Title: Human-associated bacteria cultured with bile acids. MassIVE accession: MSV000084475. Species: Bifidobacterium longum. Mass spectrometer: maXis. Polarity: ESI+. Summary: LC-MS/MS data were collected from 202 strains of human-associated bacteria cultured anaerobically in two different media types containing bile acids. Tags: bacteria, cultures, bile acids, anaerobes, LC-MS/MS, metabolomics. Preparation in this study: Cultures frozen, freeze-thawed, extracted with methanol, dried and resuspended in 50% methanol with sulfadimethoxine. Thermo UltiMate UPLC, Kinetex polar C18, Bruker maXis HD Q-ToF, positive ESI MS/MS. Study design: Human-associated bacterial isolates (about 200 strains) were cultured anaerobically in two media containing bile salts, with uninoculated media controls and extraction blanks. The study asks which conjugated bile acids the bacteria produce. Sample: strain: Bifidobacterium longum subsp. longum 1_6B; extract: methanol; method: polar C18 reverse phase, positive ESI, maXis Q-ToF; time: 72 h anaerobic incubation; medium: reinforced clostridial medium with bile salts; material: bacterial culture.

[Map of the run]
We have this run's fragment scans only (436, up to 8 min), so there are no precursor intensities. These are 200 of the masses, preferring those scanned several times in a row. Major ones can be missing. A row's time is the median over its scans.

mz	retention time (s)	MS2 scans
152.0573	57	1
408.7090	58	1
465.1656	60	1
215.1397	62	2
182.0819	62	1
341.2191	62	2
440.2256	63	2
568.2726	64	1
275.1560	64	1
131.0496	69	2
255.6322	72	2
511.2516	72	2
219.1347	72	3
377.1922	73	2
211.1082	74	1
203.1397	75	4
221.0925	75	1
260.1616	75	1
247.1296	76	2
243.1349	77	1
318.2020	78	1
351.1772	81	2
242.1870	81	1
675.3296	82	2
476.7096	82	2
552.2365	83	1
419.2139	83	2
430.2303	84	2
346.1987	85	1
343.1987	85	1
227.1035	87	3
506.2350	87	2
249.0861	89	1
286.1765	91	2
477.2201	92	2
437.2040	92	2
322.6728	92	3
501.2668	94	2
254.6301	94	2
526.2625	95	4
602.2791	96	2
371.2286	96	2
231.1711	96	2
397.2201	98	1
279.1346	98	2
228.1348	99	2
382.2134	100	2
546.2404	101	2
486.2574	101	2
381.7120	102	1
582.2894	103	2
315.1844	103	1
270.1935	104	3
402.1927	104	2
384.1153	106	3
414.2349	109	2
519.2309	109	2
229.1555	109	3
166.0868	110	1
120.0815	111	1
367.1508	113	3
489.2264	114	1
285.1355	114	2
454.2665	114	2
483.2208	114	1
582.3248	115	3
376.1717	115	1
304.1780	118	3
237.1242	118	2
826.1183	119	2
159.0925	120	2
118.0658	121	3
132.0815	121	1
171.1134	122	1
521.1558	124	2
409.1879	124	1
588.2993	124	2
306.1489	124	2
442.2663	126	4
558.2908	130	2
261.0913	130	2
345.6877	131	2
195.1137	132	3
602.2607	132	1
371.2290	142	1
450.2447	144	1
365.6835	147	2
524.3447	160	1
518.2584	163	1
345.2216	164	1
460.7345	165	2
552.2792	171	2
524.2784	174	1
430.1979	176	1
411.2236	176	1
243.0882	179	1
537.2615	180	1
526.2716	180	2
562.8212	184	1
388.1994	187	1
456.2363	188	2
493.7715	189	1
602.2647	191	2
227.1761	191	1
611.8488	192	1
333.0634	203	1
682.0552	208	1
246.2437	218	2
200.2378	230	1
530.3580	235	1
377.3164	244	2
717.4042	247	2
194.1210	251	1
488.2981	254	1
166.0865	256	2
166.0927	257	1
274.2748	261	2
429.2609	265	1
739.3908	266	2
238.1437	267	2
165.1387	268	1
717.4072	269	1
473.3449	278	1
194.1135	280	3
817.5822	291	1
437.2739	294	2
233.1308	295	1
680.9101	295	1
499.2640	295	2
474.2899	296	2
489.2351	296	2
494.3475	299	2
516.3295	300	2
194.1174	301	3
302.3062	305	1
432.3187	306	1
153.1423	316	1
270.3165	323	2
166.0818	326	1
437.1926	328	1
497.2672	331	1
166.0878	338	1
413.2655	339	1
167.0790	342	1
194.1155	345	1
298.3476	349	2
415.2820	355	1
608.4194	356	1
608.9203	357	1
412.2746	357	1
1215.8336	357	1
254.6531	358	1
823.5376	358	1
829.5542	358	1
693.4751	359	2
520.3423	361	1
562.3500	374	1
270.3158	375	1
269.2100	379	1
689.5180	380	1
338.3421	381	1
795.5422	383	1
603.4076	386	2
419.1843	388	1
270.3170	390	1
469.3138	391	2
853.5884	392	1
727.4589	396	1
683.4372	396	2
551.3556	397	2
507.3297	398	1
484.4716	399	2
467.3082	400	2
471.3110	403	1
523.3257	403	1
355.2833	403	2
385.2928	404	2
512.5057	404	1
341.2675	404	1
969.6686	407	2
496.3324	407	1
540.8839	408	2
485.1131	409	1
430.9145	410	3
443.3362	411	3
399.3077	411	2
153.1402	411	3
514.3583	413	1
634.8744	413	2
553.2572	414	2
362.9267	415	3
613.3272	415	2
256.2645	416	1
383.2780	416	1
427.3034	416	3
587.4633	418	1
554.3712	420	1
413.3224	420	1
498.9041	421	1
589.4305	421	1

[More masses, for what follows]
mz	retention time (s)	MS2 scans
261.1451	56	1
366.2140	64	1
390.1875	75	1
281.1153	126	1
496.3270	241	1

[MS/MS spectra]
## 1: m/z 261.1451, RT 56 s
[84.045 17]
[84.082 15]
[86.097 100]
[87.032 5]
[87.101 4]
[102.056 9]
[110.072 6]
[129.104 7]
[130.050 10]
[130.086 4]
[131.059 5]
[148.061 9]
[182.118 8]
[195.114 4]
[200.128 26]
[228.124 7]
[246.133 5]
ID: Tentative: Leu-Glu (C11H20N2O5, [M+H]+), CC(C)CC(N)C(=O)NC(CCC(=O)O)C(=O)O, or a close isomer. (Carboxylic acids and derivatives).
Peak formulas, by exact mass: 148.061 C5H10NO4+ (loss of C6H11NO) | 130.086 C6H12NO2+ (loss of C5H9NO3) | 130.050 C5H8NO3+ (loss of C6H13NO2) | 102.056 C4H8NO2+ (loss of C7H13NO3) | 86.097 C5H12N+ (loss of C6H9NO5) | 84.082 C5H10N+ (loss of C6H11NO5) | 84.045 C4H6NO+ (loss of C7H15NO4)

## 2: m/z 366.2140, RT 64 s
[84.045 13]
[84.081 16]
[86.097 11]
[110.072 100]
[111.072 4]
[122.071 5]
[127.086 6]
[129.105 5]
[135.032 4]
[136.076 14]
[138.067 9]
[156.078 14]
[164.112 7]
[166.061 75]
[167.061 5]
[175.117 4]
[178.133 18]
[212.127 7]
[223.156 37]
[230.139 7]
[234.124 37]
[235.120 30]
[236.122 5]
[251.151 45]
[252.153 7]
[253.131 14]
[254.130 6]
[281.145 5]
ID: Tentatively CCC(C)C(N)C(=O)NC(Cc1cnc[nH]1)C(=O)N1CCCC1C(=O)O or a related isomer (C17H27N5O4, [M+H]+).
Peak formulas, by exact mass: 254.130 C15H16N3O+ | 234.124 C12H16N3O2+ (loss of C5H12N2O2) | 223.156 C11H19N4O+ (loss of C6H9NO3) | 178.133 C10H16N3+ (loss of C7H12N2O4) | 167.061 C11H7N2+ | 166.061 C7H8N3O2+ | 138.067 C6H8N3O+ | 136.076 C8H10NO+ | 127.086 C6H11N2O+ | 122.071 C6H8N3+ | 110.072 C5H8N3+ | 86.097 C5H12N+ | 84.081 C5H10N+

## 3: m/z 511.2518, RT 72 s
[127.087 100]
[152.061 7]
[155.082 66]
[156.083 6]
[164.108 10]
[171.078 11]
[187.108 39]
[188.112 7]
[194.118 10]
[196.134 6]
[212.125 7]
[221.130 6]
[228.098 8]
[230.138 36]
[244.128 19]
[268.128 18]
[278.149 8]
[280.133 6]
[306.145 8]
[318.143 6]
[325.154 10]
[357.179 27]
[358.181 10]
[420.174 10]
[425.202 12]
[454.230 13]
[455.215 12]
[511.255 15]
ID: Tentatively CC(NC(=O)C1CCCN1C(=O)CNC(=O)C1CC(O)CN1C(=O)C1CCCN1C(=O)CN)C(=O)O or a related isomer (C22H34N6O8, [M+H]+).
Peak formulas, by exact mass: 511.255 precursor | 455.215 C20H31N4O8+ (loss of C2H4N2) | 454.230 C20H32N5O7+ (loss of C2H3NO) | 425.202 C19H29N4O7+ (loss of C3H6N2O) | 325.154 C19H21N2O3+ | 306.145 C15H20N3O4+ | 280.133 C18H18NO2+ | 244.128 C8H16N6O3+• | 230.138 C11H20NO4+ | 228.098 C9H14N3O4+ | 221.130 C12H17N2O2+ | 212.125 C6H18N3O5+ | 196.134 C11H18NO2+ | 194.118 C11H16NO2+ | 187.108 C8H15N2O3+ | 155.082 C7H11N2O2+ | 127.087 C6H11N2O+

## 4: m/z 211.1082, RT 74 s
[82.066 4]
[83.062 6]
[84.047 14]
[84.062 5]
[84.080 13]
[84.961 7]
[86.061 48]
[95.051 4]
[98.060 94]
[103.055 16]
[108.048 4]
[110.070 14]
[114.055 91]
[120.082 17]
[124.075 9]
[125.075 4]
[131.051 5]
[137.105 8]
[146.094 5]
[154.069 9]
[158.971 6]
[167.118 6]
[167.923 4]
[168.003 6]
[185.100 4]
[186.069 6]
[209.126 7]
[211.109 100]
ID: Tentatively Cyclic-Pro-hyp, O=C1C2CC(O)CN2C(=O)C2CCCN12 or a related isomer (C10H14N2O3, [M+H]+). Class: Carboxylic acids and derivatives.
Peak formulas, by exact mass: 211.109 precursor | 167.118 C9H15N2O+ (loss of CO2) | 124.075 C7H10NO+ (loss of C3H5NO2) | 114.055 C5H8NO2+ (loss of C5H7NO) | 103.055 C8H7+ (loss of C2H8N2O3) | 98.060 C5H8NO+ (loss of C5H7NO2) | 86.061 C4H8NO+ (loss of C6H7NO2) | 84.080 C5H10N+ (loss of C5H5NO3) | 82.066 C5H8N+ (loss of C5H7NO3)

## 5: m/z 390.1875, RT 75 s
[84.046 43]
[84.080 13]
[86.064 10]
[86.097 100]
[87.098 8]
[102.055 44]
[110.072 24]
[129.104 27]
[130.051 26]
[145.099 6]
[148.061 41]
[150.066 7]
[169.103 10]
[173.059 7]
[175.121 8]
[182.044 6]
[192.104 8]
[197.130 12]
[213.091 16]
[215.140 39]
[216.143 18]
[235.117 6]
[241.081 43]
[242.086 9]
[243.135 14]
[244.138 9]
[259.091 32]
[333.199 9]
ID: Tentatively Leu-Glu-Glu, CC(C)CC(N)C(=O)NC(CCC(=O)O)C(=O)NC(CCC(=O)O)C(=O)O or a related isomer (C16H27N3O8, [M+H]+).
Candidates for C16H27N3O8 [M+H]+, with the chance of each: Leu-Glu-Glu, CC(C)CC(N)C(=O)NC(CCC(=O)O)C(=O)NC(CCC(=O)O)C(=O)O: 40% | Ile-Glu-Glu, CCC(C)C(N)C(=O)NC(CCC(=O)O)C(=O)NC(CCC(=O)O)C(=O)O: 6% | something else: 54%
Peak formulas, by exact mass: 259.091 C10H15N2O6+ (loss of C6H13NO2) | 243.135 C11H19N2O4+ (loss of C5H9NO4) | 241.081 C10H13N2O5+ (loss of C6H15NO3) | 235.117 C10H19O6+ (loss of C6H9N3O2) | 215.140 C10H19N2O3+ (loss of C6H9NO5) | 213.091 C14H13O2+ | 182.044 C8H8NO4+ | 173.059 C11H9O2+ | 148.061 C5H10NO4+ | 130.051 C5H8NO3+ | 110.072 C5H8N3+ | 102.055 C4H8NO2+ | 86.097 C5H12N+ | 84.080 C5H10N+

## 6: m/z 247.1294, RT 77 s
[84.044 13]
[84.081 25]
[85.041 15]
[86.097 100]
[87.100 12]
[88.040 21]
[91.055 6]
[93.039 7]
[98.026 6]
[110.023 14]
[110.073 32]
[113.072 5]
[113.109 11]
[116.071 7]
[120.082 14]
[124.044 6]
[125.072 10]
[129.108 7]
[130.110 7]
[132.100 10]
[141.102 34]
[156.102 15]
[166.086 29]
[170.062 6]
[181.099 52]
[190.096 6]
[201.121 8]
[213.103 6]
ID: Likely aspartylleucine, CC(C)CC(NC(=O)C(N)CC(=O)O)C(=O)O or a close isomer (C10H18N2O5, [M+H]+). Class: Carboxylic acids and derivatives.
Candidates for C10H18N2O5 [M+H]+, with the chance of each: aspartylleucine, CC(C)CC(NC(=O)C(N)CC(=O)O)C(=O)O: 36% | Asp-Ile, CCC(C)C(NC(=O)C(N)CC(=O)O)C(=O)O: 4% | something else: 60%
Peak formulas, by exact mass: 166.086 C9H12NO2+ | 156.102 C8H14NO2+ (loss of C2H5NO3) | 141.102 C7H13N2O+ (loss of C3H6O4) | 125.072 C6H9N2O+ (loss of C4H10O4) | 116.071 C5H10NO2+ (loss of C5H9NO3) | 113.072 C5H9N2O+ (loss of C5H10O4) | 110.023 C5H4NO2+ | 91.055 C7H7+ | 88.040 C3H6NO2+ (loss of C7H13NO3) | 86.097 C5H12N+ (loss of C5H7NO5) | 84.081 C5H10N+ (loss of C5H9NO5) | 84.044 C4H6NO+ (loss of C6H13NO4)

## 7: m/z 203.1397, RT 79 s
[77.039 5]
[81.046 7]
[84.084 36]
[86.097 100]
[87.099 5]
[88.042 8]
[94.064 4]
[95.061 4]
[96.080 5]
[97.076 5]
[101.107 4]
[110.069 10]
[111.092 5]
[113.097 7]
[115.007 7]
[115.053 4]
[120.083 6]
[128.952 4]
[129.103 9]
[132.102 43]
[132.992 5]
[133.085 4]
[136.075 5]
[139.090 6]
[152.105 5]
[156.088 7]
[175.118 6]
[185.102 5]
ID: C9H19N2O3+; most likely C9H18N2O3 as [M+H]+. No structure assigned.
Candidates for C9H18N2O3 [M+H]+, with the chance of each: Ala-Ile, CCC(C)C(NC(=O)C(C)N)C(=O)O: 14% | Ala-Leu, CC(C)CC(NC(=O)C(C)N)C(=O)O: 10% | Leu-ala, CC(C)CC(N)C(=O)NC(C)C(=O)O: 3% | something else: 73%
Peak formulas, by exact mass: 132.102 C6H14NO2+ (loss of C3H5NO) | 129.103 C6H13N2O+ (loss of C3H6O2) | 113.097 C7H13O+ (loss of C2H6N2O2) | 111.092 C6H11N2+ (loss of C3H8O3) | 101.107 C5H13N2+ (loss of C4H6O3) | 97.076 C5H9N2+ (loss of C4H10O3) | 96.080 C6H10N+ (loss of C3H9NO3) | 95.061 C5H7N2+ | 94.064 C6H8N+ | 86.097 C5H12N+ (loss of C4H7NO3) | 81.046 C4H5N2+ | 77.039 C6H5+

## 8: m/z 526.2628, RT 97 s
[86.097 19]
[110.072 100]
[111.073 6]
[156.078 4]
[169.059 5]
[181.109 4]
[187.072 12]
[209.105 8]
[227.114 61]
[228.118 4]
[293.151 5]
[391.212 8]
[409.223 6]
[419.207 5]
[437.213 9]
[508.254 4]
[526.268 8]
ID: C22H36N7O8+; most likely C22H35N7O8 as [M+H]+. No structure assigned. Class: Polypeptides.
Candidates for C22H35N7O8 [M+H]+, with the chance of each: CCC(C)C(NC(=O)CNC(=O)C(N)CCC(=O)O)C(=O)NC(Cc1cnc[nH]1)C(=O)NC(C)C(=O)O (in silico): 14% | CC(C)CC(NC(=O)CNC(=O)C(N)CCC(=O)O)C(=O)NC(Cc1cnc[nH]1)C(=O)NC(C)C(=O)O: 8% | something else: 78%
Peak formulas, by exact mass: 508.254 C22H34N7O7+ (loss of H2O) | 437.213 C19H29N6O6+ (loss of C3H7NO2) | 293.151 C15H21N2O4+ | 227.114 C9H15N4O3+ | 181.109 C8H13N4O+ | 110.072 C5H8N3+ | 86.097 C5H12N+

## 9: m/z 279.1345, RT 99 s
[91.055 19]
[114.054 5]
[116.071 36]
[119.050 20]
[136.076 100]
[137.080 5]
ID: [M+H]+ of C14H18N2O4. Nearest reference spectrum tyrosyl-proline, NC(Cc1ccc(O)cc1)C(=O)N1CCCC1C(=O)O; the fit is partial, so an isomer is as likely. (Organic acids and derivatives > Carboxylic acids and derivatives).
Peak formulas, by exact mass: 136.076 C8H10NO+ (loss of C6H9NO3) | 119.050 C8H7O+ (loss of C6H12N2O3) | 116.071 C5H10NO2+ (loss of C9H9NO2) | 114.054 C5H8NO2+ (loss of C9H11NO2) | 91.055 C7H7+ (loss of C7H12N2O4)

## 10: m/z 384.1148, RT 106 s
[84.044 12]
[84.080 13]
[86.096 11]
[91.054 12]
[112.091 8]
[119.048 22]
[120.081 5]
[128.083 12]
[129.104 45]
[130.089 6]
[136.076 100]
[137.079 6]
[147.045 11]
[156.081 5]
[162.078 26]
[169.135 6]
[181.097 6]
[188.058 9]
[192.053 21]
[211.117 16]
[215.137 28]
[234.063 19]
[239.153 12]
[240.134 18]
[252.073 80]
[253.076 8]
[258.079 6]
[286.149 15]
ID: [M+H]+ of C14H17N5O8, probably S-N6-succinyladenosine, O=C(O)CC(Nc1ncnc2c1ncn2C1OC(CO)C(O)C1O)C(=O)O. Class: Purine nucleosides.
Candidates for C14H17N5O8 [M+H]+, with the chance of each: S-N6-succinyladenosine, O=C(O)CC(Nc1ncnc2c1ncn2C1OC(CO)C(O)C1O)C(=O)O: 77% | something else: 23%
Peak formulas, by exact mass: 252.073 C9H10N5O4+ (piece *n1cnc2c(NC(CC(=O)O)C(=O)O)ncnc21) | 240.134 C11H18N3O3+ (loss of C3N2O5) | 192.053 C9H8N2O3+• | 181.097 C9H13N2O2+ | 162.078 C7H8N5+ | 156.081 C11H10N+ | 147.045 C9H7O2+ | 136.076 C8H10NO+ | 120.081 C8H10N+ | 119.048 C8H7O+ | 91.054 C7H7+ | 86.096 C5H12N+ | 84.080 C5H10N+ | 84.044 C4H6NO+

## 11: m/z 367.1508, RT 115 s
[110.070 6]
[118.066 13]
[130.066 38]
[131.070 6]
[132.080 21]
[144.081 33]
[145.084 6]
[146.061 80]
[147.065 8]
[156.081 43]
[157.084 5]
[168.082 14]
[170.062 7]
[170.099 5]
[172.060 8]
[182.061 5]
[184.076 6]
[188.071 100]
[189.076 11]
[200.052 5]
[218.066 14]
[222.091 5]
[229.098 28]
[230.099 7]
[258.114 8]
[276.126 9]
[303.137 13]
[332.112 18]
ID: Tentative: 1-beta-D-Glucopyranosyl-L-tryptophan (C17H22N2O7, [M+H]+), NC(Cc1cn(C2OC(CO)C(O)C(O)C2O)c2ccccc12)C(=O)O, or a close isomer.
Peak formulas, by exact mass: 332.112 C17H18NO6+ (loss of H2O + NH3) | 229.098 C13H13N2O2+ (loss of C4H10O5) | 222.091 C15H12NO+ | 218.066 C8H12NO6+ (loss of C9H11NO) | 188.071 C11H10NO2+ (loss of C6H13NO5) | 184.076 C12H10NO+ (loss of C5H13NO6) | 172.060 C7H10NO4+ (loss of C10H13NO3) | 156.081 C11H10N+ | 146.061 C9H8NO+ | 144.081 C10H10N+ | 132.080 C9H10N+ | 130.066 C9H8N+ | 118.066 C8H8N+

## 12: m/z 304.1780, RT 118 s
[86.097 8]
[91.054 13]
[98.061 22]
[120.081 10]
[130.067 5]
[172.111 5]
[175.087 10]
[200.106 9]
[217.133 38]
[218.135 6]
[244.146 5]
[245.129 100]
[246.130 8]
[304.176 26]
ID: Likely N=C(N)NCCCC1NC(=O)C(Cc2ccccc2)NC1=O or a close isomer (C15H21N5O2, [M+H]+). Class: Carboxylic acids and derivatives.
Peak formulas, by exact mass: 304.176 precursor | 245.129 C14H17N2O2+ (loss of CH5N3) | 217.133 C13H17N2O+ (loss of C2H5N3O) | 200.106 C13H14NO+ (loss of C2H8N4O) | 175.087 C10H11N2O+ (loss of C5H11N3O) | 172.111 C12H14N+ (loss of C3H8N4O2) | 120.081 C8H10N+ (loss of C7H12N4O2) | 98.061 C5H8NO+ | 91.054 C7H7+ | 86.097 C5H12N+

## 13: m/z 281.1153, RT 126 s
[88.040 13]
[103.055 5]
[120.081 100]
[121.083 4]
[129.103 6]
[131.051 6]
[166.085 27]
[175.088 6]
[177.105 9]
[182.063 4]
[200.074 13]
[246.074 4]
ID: Tentatively Asp-Phe, NC(CC(=O)O)C(=O)NC(Cc1ccccc1)C(=O)O or a related isomer (C13H16N2O5, [M+H]+). A better scan would help confirm this.
Peak formulas, by exact mass: 175.088 C10H11N2O+ (loss of C3H6O4) | 166.085 C9H12NO2+ (loss of C4H5NO3) | 129.103 C6H13N2O+ (loss of C7H4O4) | 120.081 C8H10N+ (loss of C5H7NO5) | 88.040 C3H6NO2+ (loss of C10H11NO3)

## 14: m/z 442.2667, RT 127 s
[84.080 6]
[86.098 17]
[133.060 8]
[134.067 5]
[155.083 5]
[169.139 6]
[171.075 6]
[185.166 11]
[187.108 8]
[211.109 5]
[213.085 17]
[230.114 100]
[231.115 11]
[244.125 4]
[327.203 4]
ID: C20H36N5O6+; most likely C20H35N5O6 as [M+H]+. No structure assigned.
Candidates for C20H35N5O6 [M+H]+, with the chance of each: CC(C)CC(N)C(=O)NC(C(=O)N1CCCC1C(=O)NC(CC(N)=O)C(=O)O)C(C)C (in silico): 9% | CCC(C)C(N)C(=O)NC(C(=O)N1CCCC1C(=O)NC(CC(N)=O)C(=O)O)C(C)C (in silico): 6% | something else: 85%
Peak formulas, by exact mass: 327.203 C15H27N4O4+ (loss of C5H9NO2) | 244.125 C5H18N5O6+ (loss of C15H18) | 230.114 C9H16N3O4+ | 213.085 C7H11N5O3+• | 211.109 C10H15N2O3+ | 187.108 C8H15N2O3+ | 185.166 C10H21N2O+ | 133.060 C4H9N2O3+ | 84.080 C5H10N+

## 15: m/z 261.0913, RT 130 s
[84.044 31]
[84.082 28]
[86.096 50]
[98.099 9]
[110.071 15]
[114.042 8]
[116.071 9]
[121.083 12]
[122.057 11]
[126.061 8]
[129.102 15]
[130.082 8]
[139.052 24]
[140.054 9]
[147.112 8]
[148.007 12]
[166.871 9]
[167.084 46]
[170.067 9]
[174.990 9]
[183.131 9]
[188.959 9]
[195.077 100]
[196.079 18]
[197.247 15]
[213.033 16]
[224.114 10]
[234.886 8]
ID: Tentatively PyroGlu-Met, CSCCC(NC(=O)C1CCC(=O)N1)C(=O)O or a related isomer (C10H16N2O4S, [M+H]+). A better scan would help confirm this.
Candidates for C10H16N2O4S [M+H]+, with the chance of each: PyroGlu-Met, CSCCC(NC(=O)C1CCC(=O)N1)C(=O)O: 11% | something else: 89%
Peak formulas, by exact mass: 213.033 C8H9N2O3S+ | 195.077 C9H11N2O3+ | 129.102 C6H13N2O+ (loss of C4H4O3S) | 116.071 C5H10NO2+ (loss of C5H7NO2S) | 86.096 C5H12N+ (loss of C5H5NO4S) | 84.082 C5H10N+ (loss of C5H7NO4S) | 84.044 C4H6NO+ (loss of C6H11NO3S)

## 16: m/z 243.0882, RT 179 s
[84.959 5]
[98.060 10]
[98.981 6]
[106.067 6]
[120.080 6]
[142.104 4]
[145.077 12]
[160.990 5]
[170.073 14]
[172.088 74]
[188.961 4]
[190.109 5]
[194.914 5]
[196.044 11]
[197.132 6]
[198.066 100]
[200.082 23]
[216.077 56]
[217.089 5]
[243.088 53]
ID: [M+H]+ of C12H10N4O2, probably lumichrome, Cc1cc2nc3[nH]c(=O)[nH]c(=O)c3nc2cc1C. A better scan would help confirm this.
Candidates for C12H10N4O2 [M+H]+, with the chance of each: lumichrome, Cc1cc2nc3[nH]c(=O)[nH]c(=O)c3nc2cc1C: 83% | something else: 17%
Peak formulas, by exact mass: 243.088 precursor | 216.077 C11H10N3O2+ (loss of HCN) | 200.082 C11H10N3O+ (loss of HNCO) | 198.066 C11H8N3O+ (loss of CH3NO) | 145.077 C9H9N2+ (loss of C3H2N2O2)

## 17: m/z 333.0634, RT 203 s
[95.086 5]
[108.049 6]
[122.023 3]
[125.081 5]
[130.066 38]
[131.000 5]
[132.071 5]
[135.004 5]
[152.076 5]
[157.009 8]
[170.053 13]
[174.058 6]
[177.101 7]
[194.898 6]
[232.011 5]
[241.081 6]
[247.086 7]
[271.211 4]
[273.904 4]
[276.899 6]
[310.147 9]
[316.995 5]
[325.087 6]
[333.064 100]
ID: Tentatively Sulfadimethoxine, COc1cc(NS(=O)(=O)c2ccc(N)cc2)nc(OC)n1 (C12H14N4O4S, [M+Na]+). Another ion of the same compound would help confirm this.
Peak formulas, by exact mass: 333.064 precursor | 241.081 C11H12N3NaO2+• | 177.101 C10H13N2O+ (loss of C2HN2NaO3S) | 174.058 C7H12NO2S+ (loss of C5H2N3NaO2) | 170.053 C4H9N3NaO3+ (loss of C8H5NOS) | 157.009 C8H6NaS+ (loss of C4H8N4O4) | 135.004 C3H2N3NaO2+• | 130.066 C9H8N+ | 122.023 C6H4NO2+ | 95.086 C7H11+

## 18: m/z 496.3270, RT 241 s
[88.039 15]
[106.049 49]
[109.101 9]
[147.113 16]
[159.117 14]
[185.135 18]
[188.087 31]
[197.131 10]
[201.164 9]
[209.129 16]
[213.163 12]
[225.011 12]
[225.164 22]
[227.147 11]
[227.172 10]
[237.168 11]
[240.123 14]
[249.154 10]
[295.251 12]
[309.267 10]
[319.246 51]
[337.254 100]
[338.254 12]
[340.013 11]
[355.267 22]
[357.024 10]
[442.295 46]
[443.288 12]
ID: Tentatively Ser-CA, CC(CCC(=O)NC(CO)C(=O)O)C1CCC2C3C(O)CC4CC(O)CCC4(C)C3CC(O)C12C or a related isomer (C27H45NO7, [M+H]+). Class: Steroids and steroid derivatives.
Peak formulas, by exact mass: 443.288 C23H41NO7+• | 442.295 C27H40NO4+ (loss of 3 H2O) | 338.254 C16H36NO6+ (loss of C11H10O) | 337.254 C24H33O+ | 319.246 C17H35O5+ (loss of C10H11NO2) | 240.123 C12H18NO4+ | 225.164 C17H21+ | 213.163 C16H21+ | 201.164 C15H21+ | 159.117 C12H15+ | 109.101 C8H13+ | 88.039 C3H6NO2+

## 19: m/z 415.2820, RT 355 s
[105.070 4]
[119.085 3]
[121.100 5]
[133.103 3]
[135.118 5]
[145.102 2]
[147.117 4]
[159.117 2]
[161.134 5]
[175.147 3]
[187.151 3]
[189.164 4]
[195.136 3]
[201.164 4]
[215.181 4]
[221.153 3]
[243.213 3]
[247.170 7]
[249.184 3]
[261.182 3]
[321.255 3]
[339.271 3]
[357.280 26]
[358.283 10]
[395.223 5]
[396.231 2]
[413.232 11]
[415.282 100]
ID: [M+Na]+ of C24H40O4: ChenoDeoxyCholic acid, CC(CCC(=O)O)C1CCC2C3C(O)CC4CC(O)CCC4(C)C3CCC12C, or an isomer much like it. Class: Steroids and steroid derivatives.
Peak formulas, by exact mass: 415.282 precursor | 357.280 C24H37O2+ | 261.182 C15H26NaO2+ (loss of C9H14O2) | 247.170 C16H23O2+ (loss of C8H17NaO2) | 221.153 C14H21O2+ (loss of C10H19NaO2) | 201.164 C15H21+ | 195.136 C10H20NaO2+ | 189.164 C14H21+ | 175.147 C13H19+ | 159.117 C12H15+ | 147.117 C11H15+ | 121.100 C9H13+ | 119.085 C9H11+ | 105.070 C8H9+

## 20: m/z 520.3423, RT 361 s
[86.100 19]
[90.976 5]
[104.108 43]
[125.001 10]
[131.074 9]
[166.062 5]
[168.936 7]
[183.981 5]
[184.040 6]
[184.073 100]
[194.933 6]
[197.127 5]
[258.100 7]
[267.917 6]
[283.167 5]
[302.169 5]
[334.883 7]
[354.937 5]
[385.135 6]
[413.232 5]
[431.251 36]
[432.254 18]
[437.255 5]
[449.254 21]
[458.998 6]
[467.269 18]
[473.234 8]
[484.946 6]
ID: LPC 18:2, C26H50NO7P, [M+H]+; lysophosphatidylcholine by its class-specific fragments.
Peak formulas, by exact mass: 283.167 C12H28O5P+ | 184.073 C5H15NO4P+ | 184.040 C11H6NO2+ | 166.062 C5H13NO3P+

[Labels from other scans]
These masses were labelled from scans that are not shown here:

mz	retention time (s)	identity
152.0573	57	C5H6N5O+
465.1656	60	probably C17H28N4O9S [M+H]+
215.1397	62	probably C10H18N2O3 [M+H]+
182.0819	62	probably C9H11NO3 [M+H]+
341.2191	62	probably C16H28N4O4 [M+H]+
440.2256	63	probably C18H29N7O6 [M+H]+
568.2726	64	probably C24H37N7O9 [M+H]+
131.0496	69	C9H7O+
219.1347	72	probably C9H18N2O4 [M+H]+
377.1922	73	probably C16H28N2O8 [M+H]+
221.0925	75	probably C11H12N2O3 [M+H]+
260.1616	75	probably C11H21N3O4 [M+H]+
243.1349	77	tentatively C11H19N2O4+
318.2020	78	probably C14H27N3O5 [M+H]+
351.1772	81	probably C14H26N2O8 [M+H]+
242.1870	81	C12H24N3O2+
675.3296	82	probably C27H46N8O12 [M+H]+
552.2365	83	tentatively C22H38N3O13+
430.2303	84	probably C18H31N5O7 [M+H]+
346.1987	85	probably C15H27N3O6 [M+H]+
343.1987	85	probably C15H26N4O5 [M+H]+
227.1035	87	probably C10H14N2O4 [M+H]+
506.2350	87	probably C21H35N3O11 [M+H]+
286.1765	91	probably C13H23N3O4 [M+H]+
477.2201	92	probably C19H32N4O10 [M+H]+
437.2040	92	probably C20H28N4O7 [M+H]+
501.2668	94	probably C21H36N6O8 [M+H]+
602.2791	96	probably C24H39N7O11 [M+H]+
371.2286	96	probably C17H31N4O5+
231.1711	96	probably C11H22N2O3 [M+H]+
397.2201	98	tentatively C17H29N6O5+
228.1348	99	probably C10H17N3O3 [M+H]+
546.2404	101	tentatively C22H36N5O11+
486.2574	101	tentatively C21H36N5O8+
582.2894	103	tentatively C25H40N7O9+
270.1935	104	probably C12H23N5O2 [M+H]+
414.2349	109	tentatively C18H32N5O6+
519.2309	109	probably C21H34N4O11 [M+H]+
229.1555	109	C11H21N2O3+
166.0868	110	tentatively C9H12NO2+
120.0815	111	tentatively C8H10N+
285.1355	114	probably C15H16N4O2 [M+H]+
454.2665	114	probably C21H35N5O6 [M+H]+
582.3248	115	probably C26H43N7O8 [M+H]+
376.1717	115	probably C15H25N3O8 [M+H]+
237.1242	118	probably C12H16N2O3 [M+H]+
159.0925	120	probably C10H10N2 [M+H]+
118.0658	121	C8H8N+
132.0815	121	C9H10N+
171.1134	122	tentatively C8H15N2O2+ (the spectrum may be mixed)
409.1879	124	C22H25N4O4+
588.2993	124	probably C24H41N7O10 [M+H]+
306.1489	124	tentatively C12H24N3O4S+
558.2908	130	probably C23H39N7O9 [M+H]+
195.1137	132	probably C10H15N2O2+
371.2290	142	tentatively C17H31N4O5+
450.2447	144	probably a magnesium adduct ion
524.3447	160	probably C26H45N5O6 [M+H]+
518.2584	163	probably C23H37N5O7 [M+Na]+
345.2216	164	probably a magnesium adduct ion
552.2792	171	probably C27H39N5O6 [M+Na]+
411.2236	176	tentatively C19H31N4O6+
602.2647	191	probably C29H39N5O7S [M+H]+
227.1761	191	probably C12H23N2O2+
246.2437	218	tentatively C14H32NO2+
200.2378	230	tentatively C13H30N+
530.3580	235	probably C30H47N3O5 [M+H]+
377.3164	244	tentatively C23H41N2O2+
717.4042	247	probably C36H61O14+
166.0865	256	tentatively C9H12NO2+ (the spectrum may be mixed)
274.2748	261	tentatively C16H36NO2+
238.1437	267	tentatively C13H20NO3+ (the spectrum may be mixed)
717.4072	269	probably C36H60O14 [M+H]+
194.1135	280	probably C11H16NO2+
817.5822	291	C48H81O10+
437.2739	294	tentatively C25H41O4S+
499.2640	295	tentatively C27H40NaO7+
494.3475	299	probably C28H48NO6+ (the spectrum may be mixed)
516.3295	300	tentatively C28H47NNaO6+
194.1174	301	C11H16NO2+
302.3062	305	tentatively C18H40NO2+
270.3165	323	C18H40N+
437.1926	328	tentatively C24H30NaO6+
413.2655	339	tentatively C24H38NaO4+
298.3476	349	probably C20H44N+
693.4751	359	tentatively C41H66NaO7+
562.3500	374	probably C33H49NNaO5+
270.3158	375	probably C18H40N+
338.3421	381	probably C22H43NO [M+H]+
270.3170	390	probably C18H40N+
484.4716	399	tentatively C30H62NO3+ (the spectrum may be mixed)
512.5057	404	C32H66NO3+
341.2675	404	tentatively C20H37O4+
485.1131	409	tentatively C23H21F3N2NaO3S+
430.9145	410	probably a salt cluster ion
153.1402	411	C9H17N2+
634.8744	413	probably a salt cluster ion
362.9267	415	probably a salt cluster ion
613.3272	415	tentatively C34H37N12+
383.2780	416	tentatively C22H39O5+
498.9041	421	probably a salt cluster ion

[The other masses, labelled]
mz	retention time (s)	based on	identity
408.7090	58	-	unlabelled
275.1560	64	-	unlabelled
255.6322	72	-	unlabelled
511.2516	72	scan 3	tentatively CC(NC(=O)C1CCCN1C(=O)CNC(=O)C1CC(O)CN1C(=O)C1CCCN1C(=O)CN)C(=O)O or an isomer, C22H34N6O8 [M+H]+
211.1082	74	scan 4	tentatively Cyclic-Pro-hyp or an isomer, C10H14N2O3 [M+H]+
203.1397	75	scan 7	probably C9H18N2O3 [M+H]+
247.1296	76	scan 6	likely aspartylleucine or an isomer, C10H18N2O5 [M+H]+
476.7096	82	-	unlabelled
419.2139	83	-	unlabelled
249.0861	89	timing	probably [M+Na]+ of the molecule that gives 227.1035 (C10H14N2O4)
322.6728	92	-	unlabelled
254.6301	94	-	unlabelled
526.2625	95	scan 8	probably C22H35N7O8 [M+H]+
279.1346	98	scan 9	tentatively tyrosyl-proline or an isomer, C14H18N2O4 [M+H]+
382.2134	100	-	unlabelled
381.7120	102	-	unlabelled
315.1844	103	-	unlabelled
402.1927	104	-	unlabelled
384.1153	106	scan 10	likely S-N6-succinyladenosine, C14H17N5O8 [M+H]+
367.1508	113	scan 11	tentatively 1-beta-D-Glucopyranosyl-L-tryptophan or an isomer, C17H22N2O7 [M+H]+
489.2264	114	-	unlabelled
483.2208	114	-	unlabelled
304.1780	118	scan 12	likely N=C(N)NCCCC1NC(=O)C(Cc2ccccc2)NC1=O or an isomer, C15H21N5O2 [M+H]+
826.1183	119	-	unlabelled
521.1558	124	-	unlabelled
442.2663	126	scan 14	probably C20H35N5O6 [M+H]+
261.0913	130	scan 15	tentatively PyroGlu-Met or an isomer, C10H16N2O4S [M+H]+
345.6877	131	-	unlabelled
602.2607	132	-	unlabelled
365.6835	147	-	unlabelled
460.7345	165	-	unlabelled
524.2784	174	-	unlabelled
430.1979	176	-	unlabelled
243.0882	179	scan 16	likely lumichrome, C12H10N4O2 [M+H]+
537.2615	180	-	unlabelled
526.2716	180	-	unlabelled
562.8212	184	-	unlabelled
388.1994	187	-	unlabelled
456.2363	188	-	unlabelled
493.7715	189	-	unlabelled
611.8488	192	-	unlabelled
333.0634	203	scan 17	tentatively Sulfadimethoxine, C12H14N4O4S [M+Na]+, often an added standard
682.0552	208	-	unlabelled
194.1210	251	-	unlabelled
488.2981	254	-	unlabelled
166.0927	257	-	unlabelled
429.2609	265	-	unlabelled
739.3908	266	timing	probably [M+Na]+ of the molecule that gives 717.4072 (C36H60O14)
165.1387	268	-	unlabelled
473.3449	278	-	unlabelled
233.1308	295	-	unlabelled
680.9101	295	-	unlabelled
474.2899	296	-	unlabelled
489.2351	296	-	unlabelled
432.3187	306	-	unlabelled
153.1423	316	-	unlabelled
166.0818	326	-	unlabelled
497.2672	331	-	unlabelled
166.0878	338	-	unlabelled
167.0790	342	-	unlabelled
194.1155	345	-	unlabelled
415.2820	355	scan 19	ChenoDeoxyCholic acid or an isomer, C24H40O4 [M+Na]+
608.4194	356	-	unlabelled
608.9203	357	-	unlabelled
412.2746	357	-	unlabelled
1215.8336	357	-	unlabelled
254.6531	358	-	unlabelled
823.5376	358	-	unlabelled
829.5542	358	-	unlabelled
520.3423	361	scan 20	LPC 18:2, C26H50NO7P [M+H]+
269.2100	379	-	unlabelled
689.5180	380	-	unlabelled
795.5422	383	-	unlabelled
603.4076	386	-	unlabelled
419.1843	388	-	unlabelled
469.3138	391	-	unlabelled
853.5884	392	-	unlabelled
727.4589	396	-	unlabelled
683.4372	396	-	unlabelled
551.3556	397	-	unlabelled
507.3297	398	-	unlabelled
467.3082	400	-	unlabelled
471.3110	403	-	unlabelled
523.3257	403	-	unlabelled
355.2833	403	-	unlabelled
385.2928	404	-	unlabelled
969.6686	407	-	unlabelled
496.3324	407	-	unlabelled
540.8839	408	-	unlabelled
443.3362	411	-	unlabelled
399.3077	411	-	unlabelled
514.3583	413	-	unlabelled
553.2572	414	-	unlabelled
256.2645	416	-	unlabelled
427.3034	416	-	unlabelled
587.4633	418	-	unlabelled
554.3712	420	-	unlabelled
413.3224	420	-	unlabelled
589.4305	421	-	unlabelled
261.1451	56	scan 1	tentatively Leu-Glu or an isomer, C11H20N2O5 [M+H]+
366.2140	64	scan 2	tentatively CCC(C)C(N)C(=O)NC(Cc1cnc[nH]1)C(=O)N1CCCC1C(=O)O or an isomer, C17H27N5O4 [M+H]+
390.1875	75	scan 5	tentatively Leu-Glu-Glu or an isomer, C16H27N3O8 [M+H]+
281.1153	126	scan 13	tentatively Asp-Phe or an isomer, C13H16N2O5 [M+H]+
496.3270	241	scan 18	tentatively Ser-CA or an isomer, C27H45NO7 [M+H]+

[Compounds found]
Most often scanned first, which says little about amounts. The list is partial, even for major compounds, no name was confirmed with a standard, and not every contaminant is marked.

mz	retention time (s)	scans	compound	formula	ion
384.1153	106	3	likely S-N6-succinyladenosine	C14H17N5O8	[M+H]+
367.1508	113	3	tentatively 1-beta-D-Glucopyranosyl-L-tryptophan or an isomer	C17H22N2O7	[M+H]+
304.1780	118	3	likely N=C(N)NCCCC1NC(=O)C(Cc2ccccc2)NC1=O or an isomer	C15H21N5O2	[M+H]+
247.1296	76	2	likely aspartylleucine or an isomer	C10H18N2O5	[M+H]+
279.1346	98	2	tentatively tyrosyl-proline or an isomer	C14H18N2O4	[M+H]+
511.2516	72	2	tentatively CC(NC(=O)C1CCCN1C(=O)CNC(=O)C1CC(O)CN1C(=O)C1CCCN1C(=O)CN)C(=O)O or an isomer	C22H34N6O8	[M+H]+
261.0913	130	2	tentatively PyroGlu-Met or an isomer	C10H16N2O4S	[M+H]+
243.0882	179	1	likely lumichrome	C12H10N4O2	[M+H]+
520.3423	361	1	LPC 18:2	C26H50NO7P	[M+H]+
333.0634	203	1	tentatively Sulfadimethoxine, often an added standard	C12H14N4O4S	[M+Na]+
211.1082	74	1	tentatively Cyclic-Pro-hyp or an isomer	C10H14N2O3	[M+H]+
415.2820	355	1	ChenoDeoxyCholic acid or an isomer	C24H40O4	[M+Na]+
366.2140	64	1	tentatively CCC(C)C(N)C(=O)NC(Cc1cnc[nH]1)C(=O)N1CCCC1C(=O)O or an isomer	C17H27N5O4	[M+H]+
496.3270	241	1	tentatively Ser-CA or an isomer	C27H45NO7	[M+H]+
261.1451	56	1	tentatively Leu-Glu or an isomer	C11H20N2O5	[M+H]+
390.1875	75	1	tentatively Leu-Glu-Glu or an isomer	C16H27N3O8	[M+H]+
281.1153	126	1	tentatively Asp-Phe or an isomer	C13H16N2O5	[M+H]+